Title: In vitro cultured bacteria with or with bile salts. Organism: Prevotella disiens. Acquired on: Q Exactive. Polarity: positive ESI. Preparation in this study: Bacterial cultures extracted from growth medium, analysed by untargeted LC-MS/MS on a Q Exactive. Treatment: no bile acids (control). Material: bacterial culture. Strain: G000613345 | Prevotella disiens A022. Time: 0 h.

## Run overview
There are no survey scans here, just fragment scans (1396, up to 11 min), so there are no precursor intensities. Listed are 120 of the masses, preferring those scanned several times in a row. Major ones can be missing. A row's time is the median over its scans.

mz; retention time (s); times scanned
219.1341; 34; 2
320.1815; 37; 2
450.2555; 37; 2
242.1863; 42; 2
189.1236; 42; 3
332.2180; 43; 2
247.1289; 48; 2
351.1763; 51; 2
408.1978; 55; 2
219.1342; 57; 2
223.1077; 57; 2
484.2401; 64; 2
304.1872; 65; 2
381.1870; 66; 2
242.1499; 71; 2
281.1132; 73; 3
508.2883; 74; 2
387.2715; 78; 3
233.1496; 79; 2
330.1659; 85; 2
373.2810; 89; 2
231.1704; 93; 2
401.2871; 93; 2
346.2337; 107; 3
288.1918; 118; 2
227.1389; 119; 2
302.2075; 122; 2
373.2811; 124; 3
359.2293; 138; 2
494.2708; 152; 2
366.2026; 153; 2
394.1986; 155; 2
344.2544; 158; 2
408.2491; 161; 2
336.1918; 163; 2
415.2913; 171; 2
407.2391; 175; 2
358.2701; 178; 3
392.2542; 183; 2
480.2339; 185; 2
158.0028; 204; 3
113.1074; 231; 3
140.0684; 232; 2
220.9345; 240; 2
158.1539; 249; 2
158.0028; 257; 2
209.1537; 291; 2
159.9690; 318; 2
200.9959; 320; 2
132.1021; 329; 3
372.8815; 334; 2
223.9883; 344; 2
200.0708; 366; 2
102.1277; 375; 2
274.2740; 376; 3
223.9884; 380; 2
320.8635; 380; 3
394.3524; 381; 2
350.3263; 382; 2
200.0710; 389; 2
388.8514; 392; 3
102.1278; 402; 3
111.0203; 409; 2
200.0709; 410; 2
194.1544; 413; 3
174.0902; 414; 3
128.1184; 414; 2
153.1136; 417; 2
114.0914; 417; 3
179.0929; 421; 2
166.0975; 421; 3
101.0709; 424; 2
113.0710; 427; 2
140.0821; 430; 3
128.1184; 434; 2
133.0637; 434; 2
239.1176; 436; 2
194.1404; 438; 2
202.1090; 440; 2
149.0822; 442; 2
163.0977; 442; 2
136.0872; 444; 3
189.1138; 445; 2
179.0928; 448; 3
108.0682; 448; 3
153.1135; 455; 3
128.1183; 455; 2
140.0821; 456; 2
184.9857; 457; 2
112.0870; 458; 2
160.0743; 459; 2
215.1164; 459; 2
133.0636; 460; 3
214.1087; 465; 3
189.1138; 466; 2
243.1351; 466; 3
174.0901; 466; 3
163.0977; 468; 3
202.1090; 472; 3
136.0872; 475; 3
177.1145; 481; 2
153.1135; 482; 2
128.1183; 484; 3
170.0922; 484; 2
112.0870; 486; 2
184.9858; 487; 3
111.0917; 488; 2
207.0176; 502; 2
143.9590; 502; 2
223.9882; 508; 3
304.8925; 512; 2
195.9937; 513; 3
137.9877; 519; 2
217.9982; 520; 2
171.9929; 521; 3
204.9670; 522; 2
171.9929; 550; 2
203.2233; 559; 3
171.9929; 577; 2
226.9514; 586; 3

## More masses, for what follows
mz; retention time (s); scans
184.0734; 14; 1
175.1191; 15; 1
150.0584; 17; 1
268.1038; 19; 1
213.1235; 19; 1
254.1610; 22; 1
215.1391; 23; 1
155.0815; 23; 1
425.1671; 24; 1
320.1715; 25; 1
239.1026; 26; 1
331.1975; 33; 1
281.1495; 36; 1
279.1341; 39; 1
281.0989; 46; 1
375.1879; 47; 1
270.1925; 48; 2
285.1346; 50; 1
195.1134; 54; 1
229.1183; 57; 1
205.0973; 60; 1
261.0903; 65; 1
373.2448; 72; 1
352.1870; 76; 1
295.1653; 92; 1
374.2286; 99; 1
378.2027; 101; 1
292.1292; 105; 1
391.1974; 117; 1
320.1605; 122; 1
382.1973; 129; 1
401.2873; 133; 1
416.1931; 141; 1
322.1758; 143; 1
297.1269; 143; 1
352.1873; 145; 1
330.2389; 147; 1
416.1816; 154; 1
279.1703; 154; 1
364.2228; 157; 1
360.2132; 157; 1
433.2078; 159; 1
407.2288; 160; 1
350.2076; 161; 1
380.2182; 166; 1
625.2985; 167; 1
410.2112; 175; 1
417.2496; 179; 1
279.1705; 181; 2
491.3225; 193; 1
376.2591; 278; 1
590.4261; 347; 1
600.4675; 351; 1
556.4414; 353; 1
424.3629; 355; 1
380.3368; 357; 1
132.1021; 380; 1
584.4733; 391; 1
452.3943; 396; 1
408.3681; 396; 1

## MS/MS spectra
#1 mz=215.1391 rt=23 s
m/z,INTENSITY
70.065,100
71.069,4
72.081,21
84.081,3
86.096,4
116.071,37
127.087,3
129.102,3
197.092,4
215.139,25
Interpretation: [M+H]+ of H-Pro-Val-OH (C10H18N2O3); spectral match. CC(C)C(NC(=O)C1CCCN1)C(=O)O. Class: Organic acids and derivatives / Carboxylic acids and derivatives.
Assigned peaks: m/z 215.139 C10H19N2O3+ (precursor); m/z 129.102 C6H13N2O+ (loss of C4H6O2); m/z 116.071 C5H10NO2+ (*NC(C(=O)O)C(C)C); m/z 86.096 C5H12N+; m/z 84.081 C5H10N+; m/z 72.081 C4H10N+ valine immonium; m/z 70.065 C4H8N+ pyrrolinium (proline/pyrrolidine immonium)

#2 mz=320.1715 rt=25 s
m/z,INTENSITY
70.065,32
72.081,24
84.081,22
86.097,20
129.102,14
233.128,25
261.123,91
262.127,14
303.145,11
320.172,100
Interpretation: [M+H]+ of C15H21N5O3; a weak lead is N=C(N)NCCCC1NC(=O)C(Cc2ccc(O)cc2)NC1=O or something close to it.
Assigned peaks: m/z 320.172 C15H22N5O3+ (precursor); m/z 303.145 C15H19N4O3+ (loss of NH3); m/z 261.123 C14H17N2O3+ (loss of CH5N3); m/z 233.128 C13H17N2O2+ (loss of C2H5N3O); m/z 129.102 C6H13N2O+; m/z 86.097 C5H12N+; m/z 84.081 C5H10N+; m/z 72.081 C4H10N+; m/z 70.065 C4H8N+

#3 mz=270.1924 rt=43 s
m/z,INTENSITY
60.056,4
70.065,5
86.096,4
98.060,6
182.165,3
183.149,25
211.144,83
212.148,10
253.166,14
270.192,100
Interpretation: [M+H]+ of C12H23N5O2; a weak lead is cyclo(L-Leu-Arg), CC(C)CC1NC(=O)C(CCCNC(=N)N)NC1=O or something close to it. Class: Carboxylic acids and derivatives.
Possible structures for C12H23N5O2 [M+H]+ (probability): cyclo(L-Leu-Arg), CC(C)CC1NC(=O)C(CCCNC(=N)N)NC1=O 0.36; CCC(C)C1NC(=O)C(CCCNC(=N)N)NC1=O (in silico) 0.08; none of these 0.56
Assigned peaks: m/z 270.192 C12H24N5O2+ (precursor); m/z 253.166 C12H21N4O2+ (loss of NH3); m/z 211.144 C11H19N2O2+ (loss of CH5N3); m/z 183.149 C10H19N2O+ (loss of C2H5N3O); m/z 98.060 C5H8NO+; m/z 86.096 C5H12N+; m/z 70.065 C4H8N+

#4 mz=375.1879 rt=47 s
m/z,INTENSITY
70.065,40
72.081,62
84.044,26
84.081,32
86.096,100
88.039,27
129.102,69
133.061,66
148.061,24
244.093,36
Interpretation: [M+H]+ of C15H26N4O7; a weak lead is Leu-Asp-Gln, CC(C)CC(N)C(=O)NC(CC(=O)O)C(=O)NC(CCC(N)=O)C(=O)O or something close to it.
Assigned peaks: m/z 244.093 C9H14N3O5+; m/z 148.061 C5H10NO4+; m/z 133.061 C4H9N2O3+; m/z 129.102 C6H13N2O+; m/z 88.039 C3H6NO2+; m/z 86.096 C5H12N+; m/z 84.081 C5H10N+; m/z 84.044 C4H6NO+; m/z 72.081 C4H10N+; m/z 70.065 C4H8N+

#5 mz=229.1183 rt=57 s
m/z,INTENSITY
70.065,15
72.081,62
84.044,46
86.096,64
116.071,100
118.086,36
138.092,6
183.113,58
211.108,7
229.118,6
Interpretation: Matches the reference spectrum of Pyroglutamylvaline. Formula C10H16N2O4, ion [M+H]+, structure CC(C)C(NC(=O)C1CCC(=O)N1)C(=O)O. Compound class: Carboxylic acids and derivatives.
Assigned peaks: m/z 229.118 C10H17N2O4+ (precursor); m/z 211.108 C10H15N2O3+ (loss of H2O); m/z 183.113 C9H15N2O2+ (loss of CH2O2); m/z 138.092 C8H12NO+ (loss of C2H5NO3); m/z 118.086 C5H12NO2+; m/z 116.071 C5H10NO2+; m/z 86.096 C5H12N+; m/z 84.044 C4H6NO+ (*C1CCC(=O)N1); m/z 72.081 C4H10N+ valine immonium; m/z 70.065 C4H8N+ pyrrolinium (proline/pyrrolidine immonium)

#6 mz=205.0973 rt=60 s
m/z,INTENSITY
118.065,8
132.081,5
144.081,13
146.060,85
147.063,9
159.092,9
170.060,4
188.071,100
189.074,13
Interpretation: Level 2: Tryptophan | C11H12N2O2 | [M+H]+ | NC(Cc1c[nH]c2ccccc12)C(=O)O The spectrum does not separate it from O=C(O)CNCc1c[nH]c2ccccc12. (Indoles and derivatives).
Assigned peaks: m/z 188.071 C11H10NO2+ (loss of NH3); m/z 170.060 C11H8NO+ (loss of H2O + NH3); m/z 159.092 C10H11N2+ (loss of CH2O2); m/z 146.060 C9H8NO+ (loss of C2H5NO); m/z 144.081 C10H10N+ (loss of CH3NO2); m/z 132.081 C9H10N+ (loss of C2H3NO2); m/z 118.065 C8H8N+ (loss of C3H5NO2)

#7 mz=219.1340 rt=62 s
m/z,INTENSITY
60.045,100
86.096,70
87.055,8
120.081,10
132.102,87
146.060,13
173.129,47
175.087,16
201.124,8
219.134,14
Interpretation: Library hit: Serylleucine; C9H18N2O4; [M+H]+; C(C)(C)CC(NC(=O)C(N)CO)C(=O)O. Could also be Ser-Ile (CCC(C)C(NC(=O)C(N)CO)C(=O)O). (Organic acids and derivatives > Carboxylic acids and derivatives).
Assigned peaks: m/z 219.134 C9H19N2O4+ (precursor); m/z 201.124 C9H17N2O3+ (loss of H2O); m/z 173.129 C8H17N2O2+ (loss of CH2O2); m/z 132.102 C6H14NO2+ (loss of C3H5NO2); m/z 87.055 C3H7N2O+; m/z 86.096 C5H12N+; m/z 60.045 C2H6NO+

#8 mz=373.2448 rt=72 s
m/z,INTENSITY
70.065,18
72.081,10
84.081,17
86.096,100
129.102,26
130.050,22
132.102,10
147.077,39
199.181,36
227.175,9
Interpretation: [M+H]+ of C17H32N4O5; a weak lead is Ile-Ile-Gln, CCC(C)C(N)C(=O)NC(C(=O)NC(CCC(N)=O)C(=O)O)C(C)CC or something close to it. Class: Polypeptides.
Possible structures for C17H32N4O5 [M+H]+ (probability): Ile-Ile-Gln, CCC(C)C(N)C(=O)NC(C(=O)NC(CCC(N)=O)C(=O)O)C(C)CC 0.12; Ile-Leu-Gln, CCC(C)C(N)C(=O)NC(CC(C)C)C(=O)NC(CCC(N)=O)C(=O)O 0.04; Leu-Leu-Gln, CC(C)CC(N)C(=O)NC(CC(C)C)C(=O)NC(CCC(N)=O)C(=O)O 0.03; none of these 0.81
Assigned peaks: m/z 227.175 C12H23N2O2+; m/z 199.181 C11H23N2O+; m/z 147.077 C5H11N2O3+; m/z 132.102 C6H14NO2+; m/z 130.050 C5H8NO3+; m/z 129.102 C6H13N2O+; m/z 86.096 C5H12N+; m/z 84.081 C5H10N+; m/z 72.081 C4H10N+; m/z 70.065 C4H8N+

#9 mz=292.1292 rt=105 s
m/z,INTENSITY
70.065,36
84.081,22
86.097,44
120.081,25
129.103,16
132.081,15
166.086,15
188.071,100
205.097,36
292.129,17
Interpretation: [M+H]+ of C14H17N3O4; probably NC(CO)C(=O)NC(Cc1c[nH]c2ccccc12)C(=O)O or a near isomer. Class: Carboxylic acids and derivatives.
Assigned peaks: m/z 292.129 C14H18N3O4+ (precursor); m/z 205.097 C11H13N2O2+ (loss of C3H5NO2); m/z 188.071 C11H10NO2+; m/z 166.086 C9H12NO2+; m/z 132.081 C9H10N+; m/z 129.103 C6H13N2O+; m/z 120.081 C8H10N+; m/z 86.097 C5H12N+; m/z 84.081 C5H10N+; m/z 70.065 C4H8N+

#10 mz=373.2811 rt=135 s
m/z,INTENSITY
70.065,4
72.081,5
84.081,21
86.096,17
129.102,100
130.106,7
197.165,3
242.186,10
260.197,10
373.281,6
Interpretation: [M+H]+ of C18H36N4O4; a weak lead is Lys-Ile-Leu, CCC(C)C(NC(=O)C(N)CCCCN)C(=O)NC(CC(C)C)C(=O)O or something close to it. Class: Polypeptides.
Assigned peaks: m/z 373.281 C18H37N4O4+ (precursor); m/z 260.197 C12H26N3O3+; m/z 242.186 C12H24N3O2+; m/z 129.102 C6H13N2O+; m/z 86.096 C5H12N+; m/z 84.081 C5H10N+; m/z 72.081 C4H10N+

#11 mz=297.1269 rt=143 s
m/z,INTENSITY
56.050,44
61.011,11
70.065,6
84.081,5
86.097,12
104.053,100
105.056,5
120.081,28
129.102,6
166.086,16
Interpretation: [M+H]+ of H-Met-Phe-OH (C14H20N2O3S); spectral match. CSCCC(N)C(=O)NC(Cc1ccccc1)C(=O)O. Belongs to Carboxylic acids and derivatives.
Assigned peaks: m/z 166.086 C9H12NO2+ (*NC(Cc1ccccc1)C(=O)O); m/z 120.081 C8H10N+ phenylalanine immonium; m/z 104.053 C4H10NS+ (*C(N)CCSC); m/z 86.097 C5H12N+; m/z 84.081 C5H10N+; m/z 70.065 C4H8N+; m/z 61.011 C2H5S+; m/z 56.050 C3H6N+

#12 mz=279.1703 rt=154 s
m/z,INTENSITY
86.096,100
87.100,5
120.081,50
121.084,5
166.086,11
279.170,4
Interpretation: [M+H]+ of C15H22N2O3; a weak lead is H-Leu-Phe-OH, CC(C)CC(N)C(=O)NC(Cc1ccccc1)C(=O)O or something close to it. Class: Carboxylic acids and derivatives.
Assigned peaks: m/z 279.170 C15H23N2O3+ (precursor); m/z 166.086 C9H12NO2+; m/z 120.081 C8H10N+; m/z 86.096 C5H12N+

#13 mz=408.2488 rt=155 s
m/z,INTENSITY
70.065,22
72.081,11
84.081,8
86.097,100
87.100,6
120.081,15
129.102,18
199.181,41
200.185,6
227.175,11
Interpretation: [M+H]+ of C21H33N3O5; a weak lead is Leu-Ile-Tyr, CCC(C)C(NC(=O)C(N)CC(C)C)C(=O)NC(Cc1ccc(O)cc1)C(=O)O or something close to it. Class: Polypeptides.
Possible structures for C21H33N3O5 [M+H]+ (probability): Leu-Ile-Tyr, CCC(C)C(NC(=O)C(N)CC(C)C)C(=O)NC(Cc1ccc(O)cc1)C(=O)O 0.05; Leu-Leu-Tyr, CC(C)CC(N)C(=O)NC(CC(C)C)C(=O)NC(Cc1ccc(O)cc1)C(=O)O 0.05; Ile-Ile-Tyr, CCC(C)C(N)C(=O)NC(C(=O)NC(Cc1ccc(O)cc1)C(=O)O)C(C)CC 0.03; Ile-Leu-Tyr, CCC(C)C(N)C(=O)NC(CC(C)C)C(=O)NC(Cc1ccc(O)cc1)C(=O)O 0.03; none of these 0.84
Assigned peaks: m/z 227.175 C12H23N2O2+; m/z 199.181 C11H23N2O+; m/z 129.102 C6H13N2O+; m/z 120.081 C8H10N+; m/z 86.097 C5H12N+; m/z 84.081 C5H10N+; m/z 72.081 C4H10N+; m/z 70.065 C4H8N+

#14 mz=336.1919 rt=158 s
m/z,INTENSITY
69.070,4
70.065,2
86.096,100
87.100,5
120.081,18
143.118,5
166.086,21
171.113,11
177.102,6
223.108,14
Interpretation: [M+H]+ of C17H25N3O4; a weak lead is Ile-Gly-Phe, CCC(C)C(N)C(=O)NCC(=O)NC(Cc1ccccc1)C(=O)O or something close to it. Class: Polypeptides.
Assigned peaks: m/z 223.108 C11H15N2O3+; m/z 177.102 C10H13N2O+; m/z 171.113 C8H15N2O2+; m/z 166.086 C9H12NO2+; m/z 143.118 C7H15N2O+; m/z 120.081 C8H10N+; m/z 86.096 C5H12N+; m/z 69.070 C5H9+

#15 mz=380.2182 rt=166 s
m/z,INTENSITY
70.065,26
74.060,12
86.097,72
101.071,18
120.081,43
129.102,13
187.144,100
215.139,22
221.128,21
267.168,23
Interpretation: [M+H]+ of C19H29N3O5; a weak lead is Thr-Ile-Phe, CCC(C)C(NC(=O)C(N)C(C)O)C(=O)NC(Cc1ccccc1)C(=O)O or something close to it. Class: Polypeptides.
Possible structures for C19H29N3O5 [M+H]+ (probability): Thr-Ile-Phe, CCC(C)C(NC(=O)C(N)C(C)O)C(=O)NC(Cc1ccccc1)C(=O)O 0.44; Thr-Leu-Phe, CC(C)CC(NC(=O)C(N)C(C)O)C(=O)NC(Cc1ccccc1)C(=O)O 0.07; none of these 0.49
Assigned peaks: m/z 221.128 C12H17N2O2+; m/z 215.139 C10H19N2O3+; m/z 187.144 C9H19N2O2+; m/z 129.102 C6H13N2O+; m/z 120.081 C8H10N+; m/z 101.071 C4H9N2O+; m/z 86.097 C5H12N+; m/z 74.060 C3H8NO+; m/z 70.065 C4H8N+

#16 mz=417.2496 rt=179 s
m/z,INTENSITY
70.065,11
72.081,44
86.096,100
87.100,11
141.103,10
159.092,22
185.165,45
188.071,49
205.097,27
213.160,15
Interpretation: [M+H]+ of C22H32N4O4; a weak lead is CC(C)CC(NC(=O)C(N)C(C)C)C(=O)NC(Cc1c[nH]c2ccccc12)C(=O)O or something close to it. Class: Polypeptides.
Possible structures for C22H32N4O4 [M+H]+ (probability): CC(C)CC(NC(=O)C(N)C(C)C)C(=O)NC(Cc1c[nH]c2ccccc12)C(=O)O 0.14; CCC(C)C(NC(=O)C(N)C(C)C)C(=O)NC(Cc1c[nH]c2ccccc12)C(=O)O 0.05; none of these 0.81
Assigned peaks: m/z 213.160 C11H21N2O2+; m/z 205.097 C11H13N2O2+; m/z 188.071 C11H10NO2+; m/z 185.165 C10H21N2O+; m/z 159.092 C10H11N2+; m/z 141.103 C7H13N2O+; m/z 86.096 C5H12N+; m/z 72.081 C4H10N+; m/z 70.065 C4H8N+

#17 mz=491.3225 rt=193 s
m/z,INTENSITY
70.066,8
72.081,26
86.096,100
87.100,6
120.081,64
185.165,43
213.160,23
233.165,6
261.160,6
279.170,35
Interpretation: [M+H]+ of C26H42N4O5; a weak lead is CC(C)CC(N)C(=O)NC(CC(C)C)C(=O)NC(C(=O)NC(Cc1ccccc1)C(=O)O)C(C)C or something close to it. Class: Polypeptides.
Assigned peaks: m/z 279.170 C15H23N2O3+; m/z 261.160 C15H21N2O2+; m/z 233.165 C14H21N2O+; m/z 213.160 C11H21N2O2+; m/z 185.165 C10H21N2O+; m/z 120.081 C8H10N+; m/z 86.096 C5H12N+; m/z 72.081 C4H10N+; m/z 70.066 C4H8N+

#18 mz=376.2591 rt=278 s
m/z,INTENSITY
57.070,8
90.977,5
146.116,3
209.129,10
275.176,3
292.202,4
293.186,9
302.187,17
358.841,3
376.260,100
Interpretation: Likely CC(C)(C)C(=O)Nc1cc(NC(=O)C(C)(C)C)cc(NC(=O)C(C)(C)C)c1 (C21H33N3O3, [M+H]+).
Possible structures for C21H33N3O3 [M+H]+ (probability): CC(C)(C)C(=O)Nc1cc(NC(=O)C(C)(C)C)cc(NC(=O)C(C)(C)C)c1 0.71; none of these 0.29
Assigned peaks: m/z 376.260 C21H34N3O3+ (precursor); m/z 302.187 C17H24N3O2+ (loss of C4H10O); m/z 293.186 C16H25N2O3+ (loss of C5H9N); m/z 292.202 C16H26N3O2+ (*Nc1cc(NC(=O)C(C)(C)C)cc(NC(=O)C(C)(C)C)c1); m/z 275.176 C16H23N2O2+ (*c1cc(NC(=O)C(C)(C)C)cc(NC(=O)C(C)(C)C)c1); m/z 209.129 C11H17N2O2+; m/z 57.070 C4H9+ (*C(C)(C)C)

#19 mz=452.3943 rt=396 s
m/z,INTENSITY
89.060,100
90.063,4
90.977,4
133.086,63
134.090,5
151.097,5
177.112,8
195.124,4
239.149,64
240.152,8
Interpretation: [M+NH4]+ of C24H50O6; probably CCCCCCCCCCCCCCOCCOCCOCCOCCOCCO or a near isomer. Class: Organooxygen compounds.
Assigned peaks: m/z 239.149 C10H23O6+; m/z 151.097 C6H15O4+

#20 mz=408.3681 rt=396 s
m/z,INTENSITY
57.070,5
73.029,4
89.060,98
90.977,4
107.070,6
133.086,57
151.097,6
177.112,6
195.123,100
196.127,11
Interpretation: [M+NH4]+ of C22H46O5; a weak lead is 2-[2-[2-(2-tetradecoxyethoxy)ethoxy]ethoxy]ethanol, CCCCCCCCCCCCCCOCCOCCOCCOCCO or something close to it. Class: Organooxygen compounds.
Assigned peaks: m/z 195.123 C8H19O5+; m/z 151.097 C6H15O4+; m/z 107.070 C4H11O3+; m/z 73.029 C3H5O2+; m/z 57.070 C4H9+

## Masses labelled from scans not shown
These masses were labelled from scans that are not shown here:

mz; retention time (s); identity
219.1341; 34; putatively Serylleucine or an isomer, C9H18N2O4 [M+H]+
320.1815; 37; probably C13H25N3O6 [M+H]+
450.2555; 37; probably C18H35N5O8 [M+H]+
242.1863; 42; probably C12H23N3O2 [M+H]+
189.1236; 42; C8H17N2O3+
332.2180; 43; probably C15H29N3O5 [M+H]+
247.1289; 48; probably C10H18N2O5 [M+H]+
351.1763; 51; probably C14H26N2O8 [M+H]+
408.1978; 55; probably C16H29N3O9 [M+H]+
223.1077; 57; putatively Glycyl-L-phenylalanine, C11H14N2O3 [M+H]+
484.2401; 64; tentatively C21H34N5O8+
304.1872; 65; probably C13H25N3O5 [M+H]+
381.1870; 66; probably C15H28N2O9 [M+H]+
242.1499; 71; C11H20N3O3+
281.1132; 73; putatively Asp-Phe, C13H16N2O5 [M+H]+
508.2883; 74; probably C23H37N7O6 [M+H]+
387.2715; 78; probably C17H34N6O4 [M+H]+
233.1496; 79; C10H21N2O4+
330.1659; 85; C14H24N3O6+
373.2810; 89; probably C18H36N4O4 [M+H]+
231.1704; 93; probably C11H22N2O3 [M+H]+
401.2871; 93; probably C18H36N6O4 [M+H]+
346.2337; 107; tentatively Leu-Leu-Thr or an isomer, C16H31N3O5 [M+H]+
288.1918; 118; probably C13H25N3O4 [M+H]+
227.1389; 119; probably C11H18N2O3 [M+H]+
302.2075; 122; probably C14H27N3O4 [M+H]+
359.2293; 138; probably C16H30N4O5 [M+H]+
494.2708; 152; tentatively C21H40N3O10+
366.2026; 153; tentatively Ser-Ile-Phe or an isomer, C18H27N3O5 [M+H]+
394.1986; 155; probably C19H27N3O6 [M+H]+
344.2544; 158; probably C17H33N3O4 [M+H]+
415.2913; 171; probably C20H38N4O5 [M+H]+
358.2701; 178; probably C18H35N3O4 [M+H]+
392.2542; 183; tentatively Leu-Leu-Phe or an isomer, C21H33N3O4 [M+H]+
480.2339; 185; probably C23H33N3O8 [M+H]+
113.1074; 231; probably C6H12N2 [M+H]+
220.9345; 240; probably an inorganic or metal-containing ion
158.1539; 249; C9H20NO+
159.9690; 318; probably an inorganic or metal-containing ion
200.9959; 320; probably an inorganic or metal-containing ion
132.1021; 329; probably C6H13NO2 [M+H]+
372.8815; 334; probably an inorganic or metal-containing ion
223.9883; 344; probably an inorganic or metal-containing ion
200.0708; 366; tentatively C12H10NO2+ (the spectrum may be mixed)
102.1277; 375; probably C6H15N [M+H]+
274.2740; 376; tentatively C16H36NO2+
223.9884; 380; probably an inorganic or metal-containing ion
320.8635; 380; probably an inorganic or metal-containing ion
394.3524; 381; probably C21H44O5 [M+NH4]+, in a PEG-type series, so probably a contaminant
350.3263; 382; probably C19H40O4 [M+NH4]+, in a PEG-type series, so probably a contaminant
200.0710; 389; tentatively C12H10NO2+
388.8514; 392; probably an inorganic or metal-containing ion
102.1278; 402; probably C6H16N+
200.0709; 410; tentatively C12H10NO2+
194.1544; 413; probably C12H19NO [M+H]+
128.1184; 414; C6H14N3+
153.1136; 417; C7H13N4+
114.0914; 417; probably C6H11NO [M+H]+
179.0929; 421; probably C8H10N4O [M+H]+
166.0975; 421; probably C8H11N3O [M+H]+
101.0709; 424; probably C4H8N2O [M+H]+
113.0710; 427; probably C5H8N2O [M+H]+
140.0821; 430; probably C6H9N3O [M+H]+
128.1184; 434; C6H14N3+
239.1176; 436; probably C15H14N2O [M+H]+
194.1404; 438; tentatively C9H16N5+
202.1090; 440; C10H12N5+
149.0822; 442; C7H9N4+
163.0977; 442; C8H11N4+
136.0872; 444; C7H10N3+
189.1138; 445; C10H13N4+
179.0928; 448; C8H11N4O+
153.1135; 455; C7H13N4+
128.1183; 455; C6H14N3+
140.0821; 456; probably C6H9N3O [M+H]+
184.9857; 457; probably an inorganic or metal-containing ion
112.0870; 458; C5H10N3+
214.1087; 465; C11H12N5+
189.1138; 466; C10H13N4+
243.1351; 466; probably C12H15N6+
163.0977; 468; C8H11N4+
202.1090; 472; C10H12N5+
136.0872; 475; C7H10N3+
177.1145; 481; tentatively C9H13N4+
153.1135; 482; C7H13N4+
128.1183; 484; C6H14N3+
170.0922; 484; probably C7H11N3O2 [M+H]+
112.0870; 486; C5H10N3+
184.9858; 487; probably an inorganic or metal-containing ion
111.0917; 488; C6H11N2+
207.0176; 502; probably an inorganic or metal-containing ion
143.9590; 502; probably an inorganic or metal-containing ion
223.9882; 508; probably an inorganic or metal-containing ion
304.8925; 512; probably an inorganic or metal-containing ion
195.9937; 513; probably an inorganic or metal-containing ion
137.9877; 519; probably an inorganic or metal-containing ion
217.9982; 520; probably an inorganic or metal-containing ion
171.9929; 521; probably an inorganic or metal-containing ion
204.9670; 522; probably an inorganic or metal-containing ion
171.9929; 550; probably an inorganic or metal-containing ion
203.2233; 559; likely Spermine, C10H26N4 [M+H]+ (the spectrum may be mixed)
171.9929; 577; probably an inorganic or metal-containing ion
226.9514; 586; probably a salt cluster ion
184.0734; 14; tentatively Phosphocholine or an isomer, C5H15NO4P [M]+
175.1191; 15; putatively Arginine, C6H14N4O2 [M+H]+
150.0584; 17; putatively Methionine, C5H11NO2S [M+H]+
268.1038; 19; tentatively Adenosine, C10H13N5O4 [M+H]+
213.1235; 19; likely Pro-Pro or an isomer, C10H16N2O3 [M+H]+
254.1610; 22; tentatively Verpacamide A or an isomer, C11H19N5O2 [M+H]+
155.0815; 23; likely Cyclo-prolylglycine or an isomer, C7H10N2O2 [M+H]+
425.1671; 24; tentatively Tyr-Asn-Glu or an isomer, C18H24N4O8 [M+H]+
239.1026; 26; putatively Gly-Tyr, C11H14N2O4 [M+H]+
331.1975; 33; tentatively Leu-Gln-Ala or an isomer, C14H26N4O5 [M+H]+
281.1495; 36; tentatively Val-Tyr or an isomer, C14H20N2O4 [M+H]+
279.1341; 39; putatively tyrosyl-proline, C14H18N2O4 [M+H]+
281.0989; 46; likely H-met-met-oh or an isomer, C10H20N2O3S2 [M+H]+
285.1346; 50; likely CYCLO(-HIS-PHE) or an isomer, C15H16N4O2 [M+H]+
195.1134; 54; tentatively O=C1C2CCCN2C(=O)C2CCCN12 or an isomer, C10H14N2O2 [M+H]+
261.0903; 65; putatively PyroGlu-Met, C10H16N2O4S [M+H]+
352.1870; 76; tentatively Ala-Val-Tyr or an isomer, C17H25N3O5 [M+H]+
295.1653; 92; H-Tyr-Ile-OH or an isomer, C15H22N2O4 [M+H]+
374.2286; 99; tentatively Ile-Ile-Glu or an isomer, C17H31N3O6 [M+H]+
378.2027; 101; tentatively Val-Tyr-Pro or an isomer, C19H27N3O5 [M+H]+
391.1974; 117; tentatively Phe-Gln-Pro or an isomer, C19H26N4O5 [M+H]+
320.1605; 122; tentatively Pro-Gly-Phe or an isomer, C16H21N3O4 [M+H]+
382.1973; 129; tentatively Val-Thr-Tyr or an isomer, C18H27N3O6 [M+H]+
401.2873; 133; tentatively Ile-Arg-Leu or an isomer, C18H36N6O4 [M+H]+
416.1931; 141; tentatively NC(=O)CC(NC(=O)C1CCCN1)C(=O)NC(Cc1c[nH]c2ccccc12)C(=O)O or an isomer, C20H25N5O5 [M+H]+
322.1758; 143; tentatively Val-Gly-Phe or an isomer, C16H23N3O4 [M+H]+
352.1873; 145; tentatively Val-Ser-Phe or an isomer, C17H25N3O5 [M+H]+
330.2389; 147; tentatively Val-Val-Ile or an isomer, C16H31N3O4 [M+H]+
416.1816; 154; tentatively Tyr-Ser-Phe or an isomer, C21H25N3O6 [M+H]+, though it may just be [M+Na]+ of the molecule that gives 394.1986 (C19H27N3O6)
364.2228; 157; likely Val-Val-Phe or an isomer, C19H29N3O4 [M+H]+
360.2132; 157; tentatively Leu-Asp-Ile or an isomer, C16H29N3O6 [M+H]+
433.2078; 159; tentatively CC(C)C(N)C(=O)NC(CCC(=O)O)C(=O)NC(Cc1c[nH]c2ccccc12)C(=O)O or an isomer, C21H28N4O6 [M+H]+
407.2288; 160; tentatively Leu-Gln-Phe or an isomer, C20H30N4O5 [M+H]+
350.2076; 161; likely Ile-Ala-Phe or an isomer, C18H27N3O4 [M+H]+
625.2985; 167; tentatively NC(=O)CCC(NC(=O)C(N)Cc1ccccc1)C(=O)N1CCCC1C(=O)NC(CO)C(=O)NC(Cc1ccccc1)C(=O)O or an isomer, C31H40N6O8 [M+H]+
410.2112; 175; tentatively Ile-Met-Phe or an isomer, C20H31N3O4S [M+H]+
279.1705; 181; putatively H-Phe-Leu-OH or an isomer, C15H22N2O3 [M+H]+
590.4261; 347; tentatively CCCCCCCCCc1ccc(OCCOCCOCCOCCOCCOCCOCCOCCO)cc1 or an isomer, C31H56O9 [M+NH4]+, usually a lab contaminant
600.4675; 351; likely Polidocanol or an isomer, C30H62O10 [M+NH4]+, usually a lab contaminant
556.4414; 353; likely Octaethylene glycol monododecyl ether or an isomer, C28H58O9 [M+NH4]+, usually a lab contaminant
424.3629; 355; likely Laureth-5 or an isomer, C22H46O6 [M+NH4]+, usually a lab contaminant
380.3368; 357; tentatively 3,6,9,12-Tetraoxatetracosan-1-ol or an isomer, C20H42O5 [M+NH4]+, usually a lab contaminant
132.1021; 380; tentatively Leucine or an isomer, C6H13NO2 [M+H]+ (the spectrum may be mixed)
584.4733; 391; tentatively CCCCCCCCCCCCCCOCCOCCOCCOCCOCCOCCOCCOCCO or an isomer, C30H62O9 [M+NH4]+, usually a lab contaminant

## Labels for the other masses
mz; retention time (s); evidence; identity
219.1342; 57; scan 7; putatively Serylleucine or an isomer, C9H18N2O4 [M+H]+
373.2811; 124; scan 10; tentatively Lys-Ile-Leu or an isomer, C18H36N4O4 [M+H]+
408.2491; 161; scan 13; tentatively Leu-Ile-Tyr or an isomer, C21H33N3O5 [M+H]+
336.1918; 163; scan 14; tentatively Ile-Gly-Phe or an isomer, C17H25N3O4 [M+H]+
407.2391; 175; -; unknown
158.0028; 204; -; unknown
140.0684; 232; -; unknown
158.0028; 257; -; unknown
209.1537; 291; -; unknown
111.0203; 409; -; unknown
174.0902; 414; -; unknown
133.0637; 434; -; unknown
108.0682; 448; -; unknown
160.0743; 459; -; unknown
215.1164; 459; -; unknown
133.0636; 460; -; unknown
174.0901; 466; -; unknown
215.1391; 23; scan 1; putatively H-Pro-Val-OH, C10H18N2O3 [M+H]+
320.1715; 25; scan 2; tentatively N=C(N)NCCCC1NC(=O)C(Cc2ccc(O)cc2)NC1=O or an isomer, C15H21N5O3 [M+H]+
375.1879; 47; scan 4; tentatively Leu-Asp-Gln or an isomer, C15H26N4O7 [M+H]+
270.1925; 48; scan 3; tentatively cyclo(L-Leu-Arg) or an isomer, C12H23N5O2 [M+H]+
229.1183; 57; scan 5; putatively Pyroglutamylvaline, C10H16N2O4 [M+H]+
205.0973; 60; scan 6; putatively Tryptophan or an isomer, C11H12N2O2 [M+H]+
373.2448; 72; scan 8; tentatively Ile-Ile-Gln or an isomer, C17H32N4O5 [M+H]+
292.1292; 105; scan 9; likely NC(CO)C(=O)NC(Cc1c[nH]c2ccccc12)C(=O)O or an isomer, C14H17N3O4 [M+H]+
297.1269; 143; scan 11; putatively H-Met-Phe-OH, C14H20N2O3S [M+H]+
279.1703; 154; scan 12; tentatively H-Leu-Phe-OH or an isomer, C15H22N2O3 [M+H]+
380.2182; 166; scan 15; tentatively Thr-Ile-Phe or an isomer, C19H29N3O5 [M+H]+
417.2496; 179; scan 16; tentatively CC(C)CC(NC(=O)C(N)C(C)C)C(=O)NC(Cc1c[nH]c2ccccc12)C(=O)O or an isomer, C22H32N4O4 [M+H]+
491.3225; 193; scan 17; tentatively CC(C)CC(N)C(=O)NC(CC(C)C)C(=O)NC(C(=O)NC(Cc1ccccc1)C(=O)O)C(C)C or an isomer, C26H42N4O5 [M+H]+
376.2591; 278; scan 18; likely CC(C)(C)C(=O)Nc1cc(NC(=O)C(C)(C)C)cc(NC(=O)C(C)(C)C)c1, C21H33N3O3 [M+H]+, usually a lab contaminant
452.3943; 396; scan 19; likely CCCCCCCCCCCCCCOCCOCCOCCOCCOCCO or an isomer, C24H50O6 [M+NH4]+, usually a lab contaminant
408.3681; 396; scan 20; tentatively 2-[2-[2-(2-tetradecoxyethoxy)ethoxy]ethoxy]ethanol or an isomer, C22H46O5 [M+NH4]+, usually a lab contaminant

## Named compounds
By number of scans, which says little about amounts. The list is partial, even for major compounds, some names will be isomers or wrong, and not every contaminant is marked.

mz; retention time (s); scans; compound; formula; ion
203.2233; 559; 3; likely Spermine (the spectrum may be mixed); C10H26N4; [M+H]+
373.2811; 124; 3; tentatively Lys-Ile-Leu or an isomer; C18H36N4O4; [M+H]+
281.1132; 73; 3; putatively Asp-Phe; C13H16N2O5; [M+H]+
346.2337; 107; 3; tentatively Leu-Leu-Thr or an isomer; C16H31N3O5; [M+H]+
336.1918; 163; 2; tentatively Ile-Gly-Phe or an isomer; C17H25N3O4; [M+H]+
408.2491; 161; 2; tentatively Leu-Ile-Tyr or an isomer; C21H33N3O5; [M+H]+
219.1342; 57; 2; putatively Serylleucine or an isomer; C9H18N2O4; [M+H]+
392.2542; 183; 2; tentatively Leu-Leu-Phe or an isomer; C21H33N3O4; [M+H]+
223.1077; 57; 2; putatively Glycyl-L-phenylalanine; C11H14N2O3; [M+H]+
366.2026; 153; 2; tentatively Ser-Ile-Phe or an isomer; C18H27N3O5; [M+H]+
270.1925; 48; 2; tentatively cyclo(L-Leu-Arg) or an isomer; C12H23N5O2; [M+H]+
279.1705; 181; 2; putatively H-Phe-Leu-OH or an isomer; C15H22N2O3; [M+H]+
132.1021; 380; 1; tentatively Leucine or an isomer (the spectrum may be mixed); C6H13NO2; [M+H]+
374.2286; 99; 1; tentatively Ile-Ile-Glu or an isomer; C17H31N3O6; [M+H]+
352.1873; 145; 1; tentatively Val-Ser-Phe or an isomer; C17H25N3O5; [M+H]+
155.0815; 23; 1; likely Cyclo-prolylglycine or an isomer; C7H10N2O2; [M+H]+
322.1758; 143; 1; tentatively Val-Gly-Phe or an isomer; C16H23N3O4; [M+H]+
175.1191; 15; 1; putatively Arginine; C6H14N4O2; [M+H]+
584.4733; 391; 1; tentatively CCCCCCCCCCCCCCOCCOCCOCCOCCOCCOCCOCCOCCO or an isomer, usually a lab contaminant; C30H62O9; [M+NH4]+
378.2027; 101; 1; tentatively Val-Tyr-Pro or an isomer; C19H27N3O5; [M+H]+
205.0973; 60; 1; putatively Tryptophan or an isomer; C11H12N2O2; [M+H]+
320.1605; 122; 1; tentatively Pro-Gly-Phe or an isomer; C16H21N3O4; [M+H]+
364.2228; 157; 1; likely Val-Val-Phe or an isomer; C19H29N3O4; [M+H]+
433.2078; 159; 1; tentatively CC(C)C(N)C(=O)NC(CCC(=O)O)C(=O)NC(Cc1c[nH]c2ccccc12)C(=O)O or an isomer; C21H28N4O6; [M+H]+
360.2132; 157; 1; tentatively Leu-Asp-Ile or an isomer; C16H29N3O6; [M+H]+
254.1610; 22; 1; tentatively Verpacamide A or an isomer; C11H19N5O2; [M+H]+
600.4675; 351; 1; likely Polidocanol or an isomer, usually a lab contaminant; C30H62O10; [M+NH4]+
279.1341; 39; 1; putatively tyrosyl-proline; C14H18N2O4; [M+H]+
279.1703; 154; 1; tentatively H-Leu-Phe-OH or an isomer; C15H22N2O3; [M+H]+
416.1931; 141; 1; tentatively NC(=O)CC(NC(=O)C1CCCN1)C(=O)NC(Cc1c[nH]c2ccccc12)C(=O)O or an isomer; C20H25N5O5; [M+H]+
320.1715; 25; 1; tentatively N=C(N)NCCCC1NC(=O)C(Cc2ccc(O)cc2)NC1=O or an isomer; C15H21N5O3; [M+H]+
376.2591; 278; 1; likely CC(C)(C)C(=O)Nc1cc(NC(=O)C(C)(C)C)cc(NC(=O)C(C)(C)C)c1, usually a lab contaminant; C21H33N3O3; [M+H]+
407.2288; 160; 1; tentatively Leu-Gln-Phe or an isomer; C20H30N4O5; [M+H]+
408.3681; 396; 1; tentatively 2-[2-[2-(2-tetradecoxyethoxy)ethoxy]ethoxy]ethanol or an isomer, usually a lab contaminant; C22H46O5; [M+NH4]+
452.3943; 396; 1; likely CCCCCCCCCCCCCCOCCOCCOCCOCCOCCO or an isomer, usually a lab contaminant; C24H50O6; [M+NH4]+
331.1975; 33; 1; tentatively Leu-Gln-Ala or an isomer; C14H26N4O5; [M+H]+
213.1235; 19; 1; likely Pro-Pro or an isomer; C10H16N2O3; [M+H]+
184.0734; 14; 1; tentatively Phosphocholine or an isomer; C5H15NO4P; [M]+
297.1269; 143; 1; putatively H-Met-Phe-OH; C14H20N2O3S; [M+H]+
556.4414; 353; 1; likely Octaethylene glycol monododecyl ether or an isomer, usually a lab contaminant; C28H58O9; [M+NH4]+
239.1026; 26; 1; putatively Gly-Tyr; C11H14N2O4; [M+H]+
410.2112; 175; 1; tentatively Ile-Met-Phe or an isomer; C20H31N3O4S; [M+H]+
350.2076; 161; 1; likely Ile-Ala-Phe or an isomer; C18H27N3O4; [M+H]+
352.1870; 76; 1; tentatively Ala-Val-Tyr or an isomer; C17H25N3O5; [M+H]+
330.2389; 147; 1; tentatively Val-Val-Ile or an isomer; C16H31N3O4; [M+H]+
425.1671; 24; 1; tentatively Tyr-Asn-Glu or an isomer; C18H24N4O8; [M+H]+
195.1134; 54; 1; tentatively O=C1C2CCCN2C(=O)C2CCCN12 or an isomer; C10H14N2O2; [M+H]+
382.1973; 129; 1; tentatively Val-Thr-Tyr or an isomer; C18H27N3O6; [M+H]+
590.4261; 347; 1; tentatively CCCCCCCCCc1ccc(OCCOCCOCCOCCOCCOCCOCCOCCO)cc1 or an isomer, usually a lab contaminant; C31H56O9; [M+NH4]+
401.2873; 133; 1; tentatively Ile-Arg-Leu or an isomer; C18H36N6O4; [M+H]+
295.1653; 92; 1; H-Tyr-Ile-OH or an isomer; C15H22N2O4; [M+H]+
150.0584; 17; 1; putatively Methionine; C5H11NO2S; [M+H]+
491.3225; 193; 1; tentatively CC(C)CC(N)C(=O)NC(CC(C)C)C(=O)NC(C(=O)NC(Cc1ccccc1)C(=O)O)C(C)C or an isomer; C26H42N4O5; [M+H]+
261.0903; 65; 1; putatively PyroGlu-Met; C10H16N2O4S; [M+H]+
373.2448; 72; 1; tentatively Ile-Ile-Gln or an isomer; C17H32N4O5; [M+H]+
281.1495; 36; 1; tentatively Val-Tyr or an isomer; C14H20N2O4; [M+H]+
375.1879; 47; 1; tentatively Leu-Asp-Gln or an isomer; C15H26N4O7; [M+H]+
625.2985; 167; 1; tentatively NC(=O)CCC(NC(=O)C(N)Cc1ccccc1)C(=O)N1CCCC1C(=O)NC(CO)C(=O)NC(Cc1ccccc1)C(=O)O or an isomer; C31H40N6O8; [M+H]+
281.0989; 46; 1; likely H-met-met-oh or an isomer; C10H20N2O3S2; [M+H]+
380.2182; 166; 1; tentatively Thr-Ile-Phe or an isomer; C19H29N3O5; [M+H]+
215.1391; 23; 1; putatively H-Pro-Val-OH; C10H18N2O3; [M+H]+
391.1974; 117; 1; tentatively Phe-Gln-Pro or an isomer; C19H26N4O5; [M+H]+
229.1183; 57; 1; putatively Pyroglutamylvaline; C10H16N2O4; [M+H]+
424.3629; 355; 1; likely Laureth-5 or an isomer, usually a lab contaminant; C22H46O6; [M+NH4]+
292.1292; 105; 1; likely NC(CO)C(=O)NC(Cc1c[nH]c2ccccc12)C(=O)O or an isomer; C14H17N3O4; [M+H]+
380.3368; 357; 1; tentatively 3,6,9,12-Tetraoxatetracosan-1-ol or an isomer, usually a lab contaminant; C20H42O5; [M+NH4]+
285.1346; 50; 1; likely CYCLO(-HIS-PHE) or an isomer; C15H16N4O2; [M+H]+
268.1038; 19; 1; tentatively Adenosine; C10H13N5O4; [M+H]+
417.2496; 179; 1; tentatively CC(C)CC(NC(=O)C(N)C(C)C)C(=O)NC(Cc1c[nH]c2ccccc12)C(=O)O or an isomer; C22H32N4O4; [M+H]+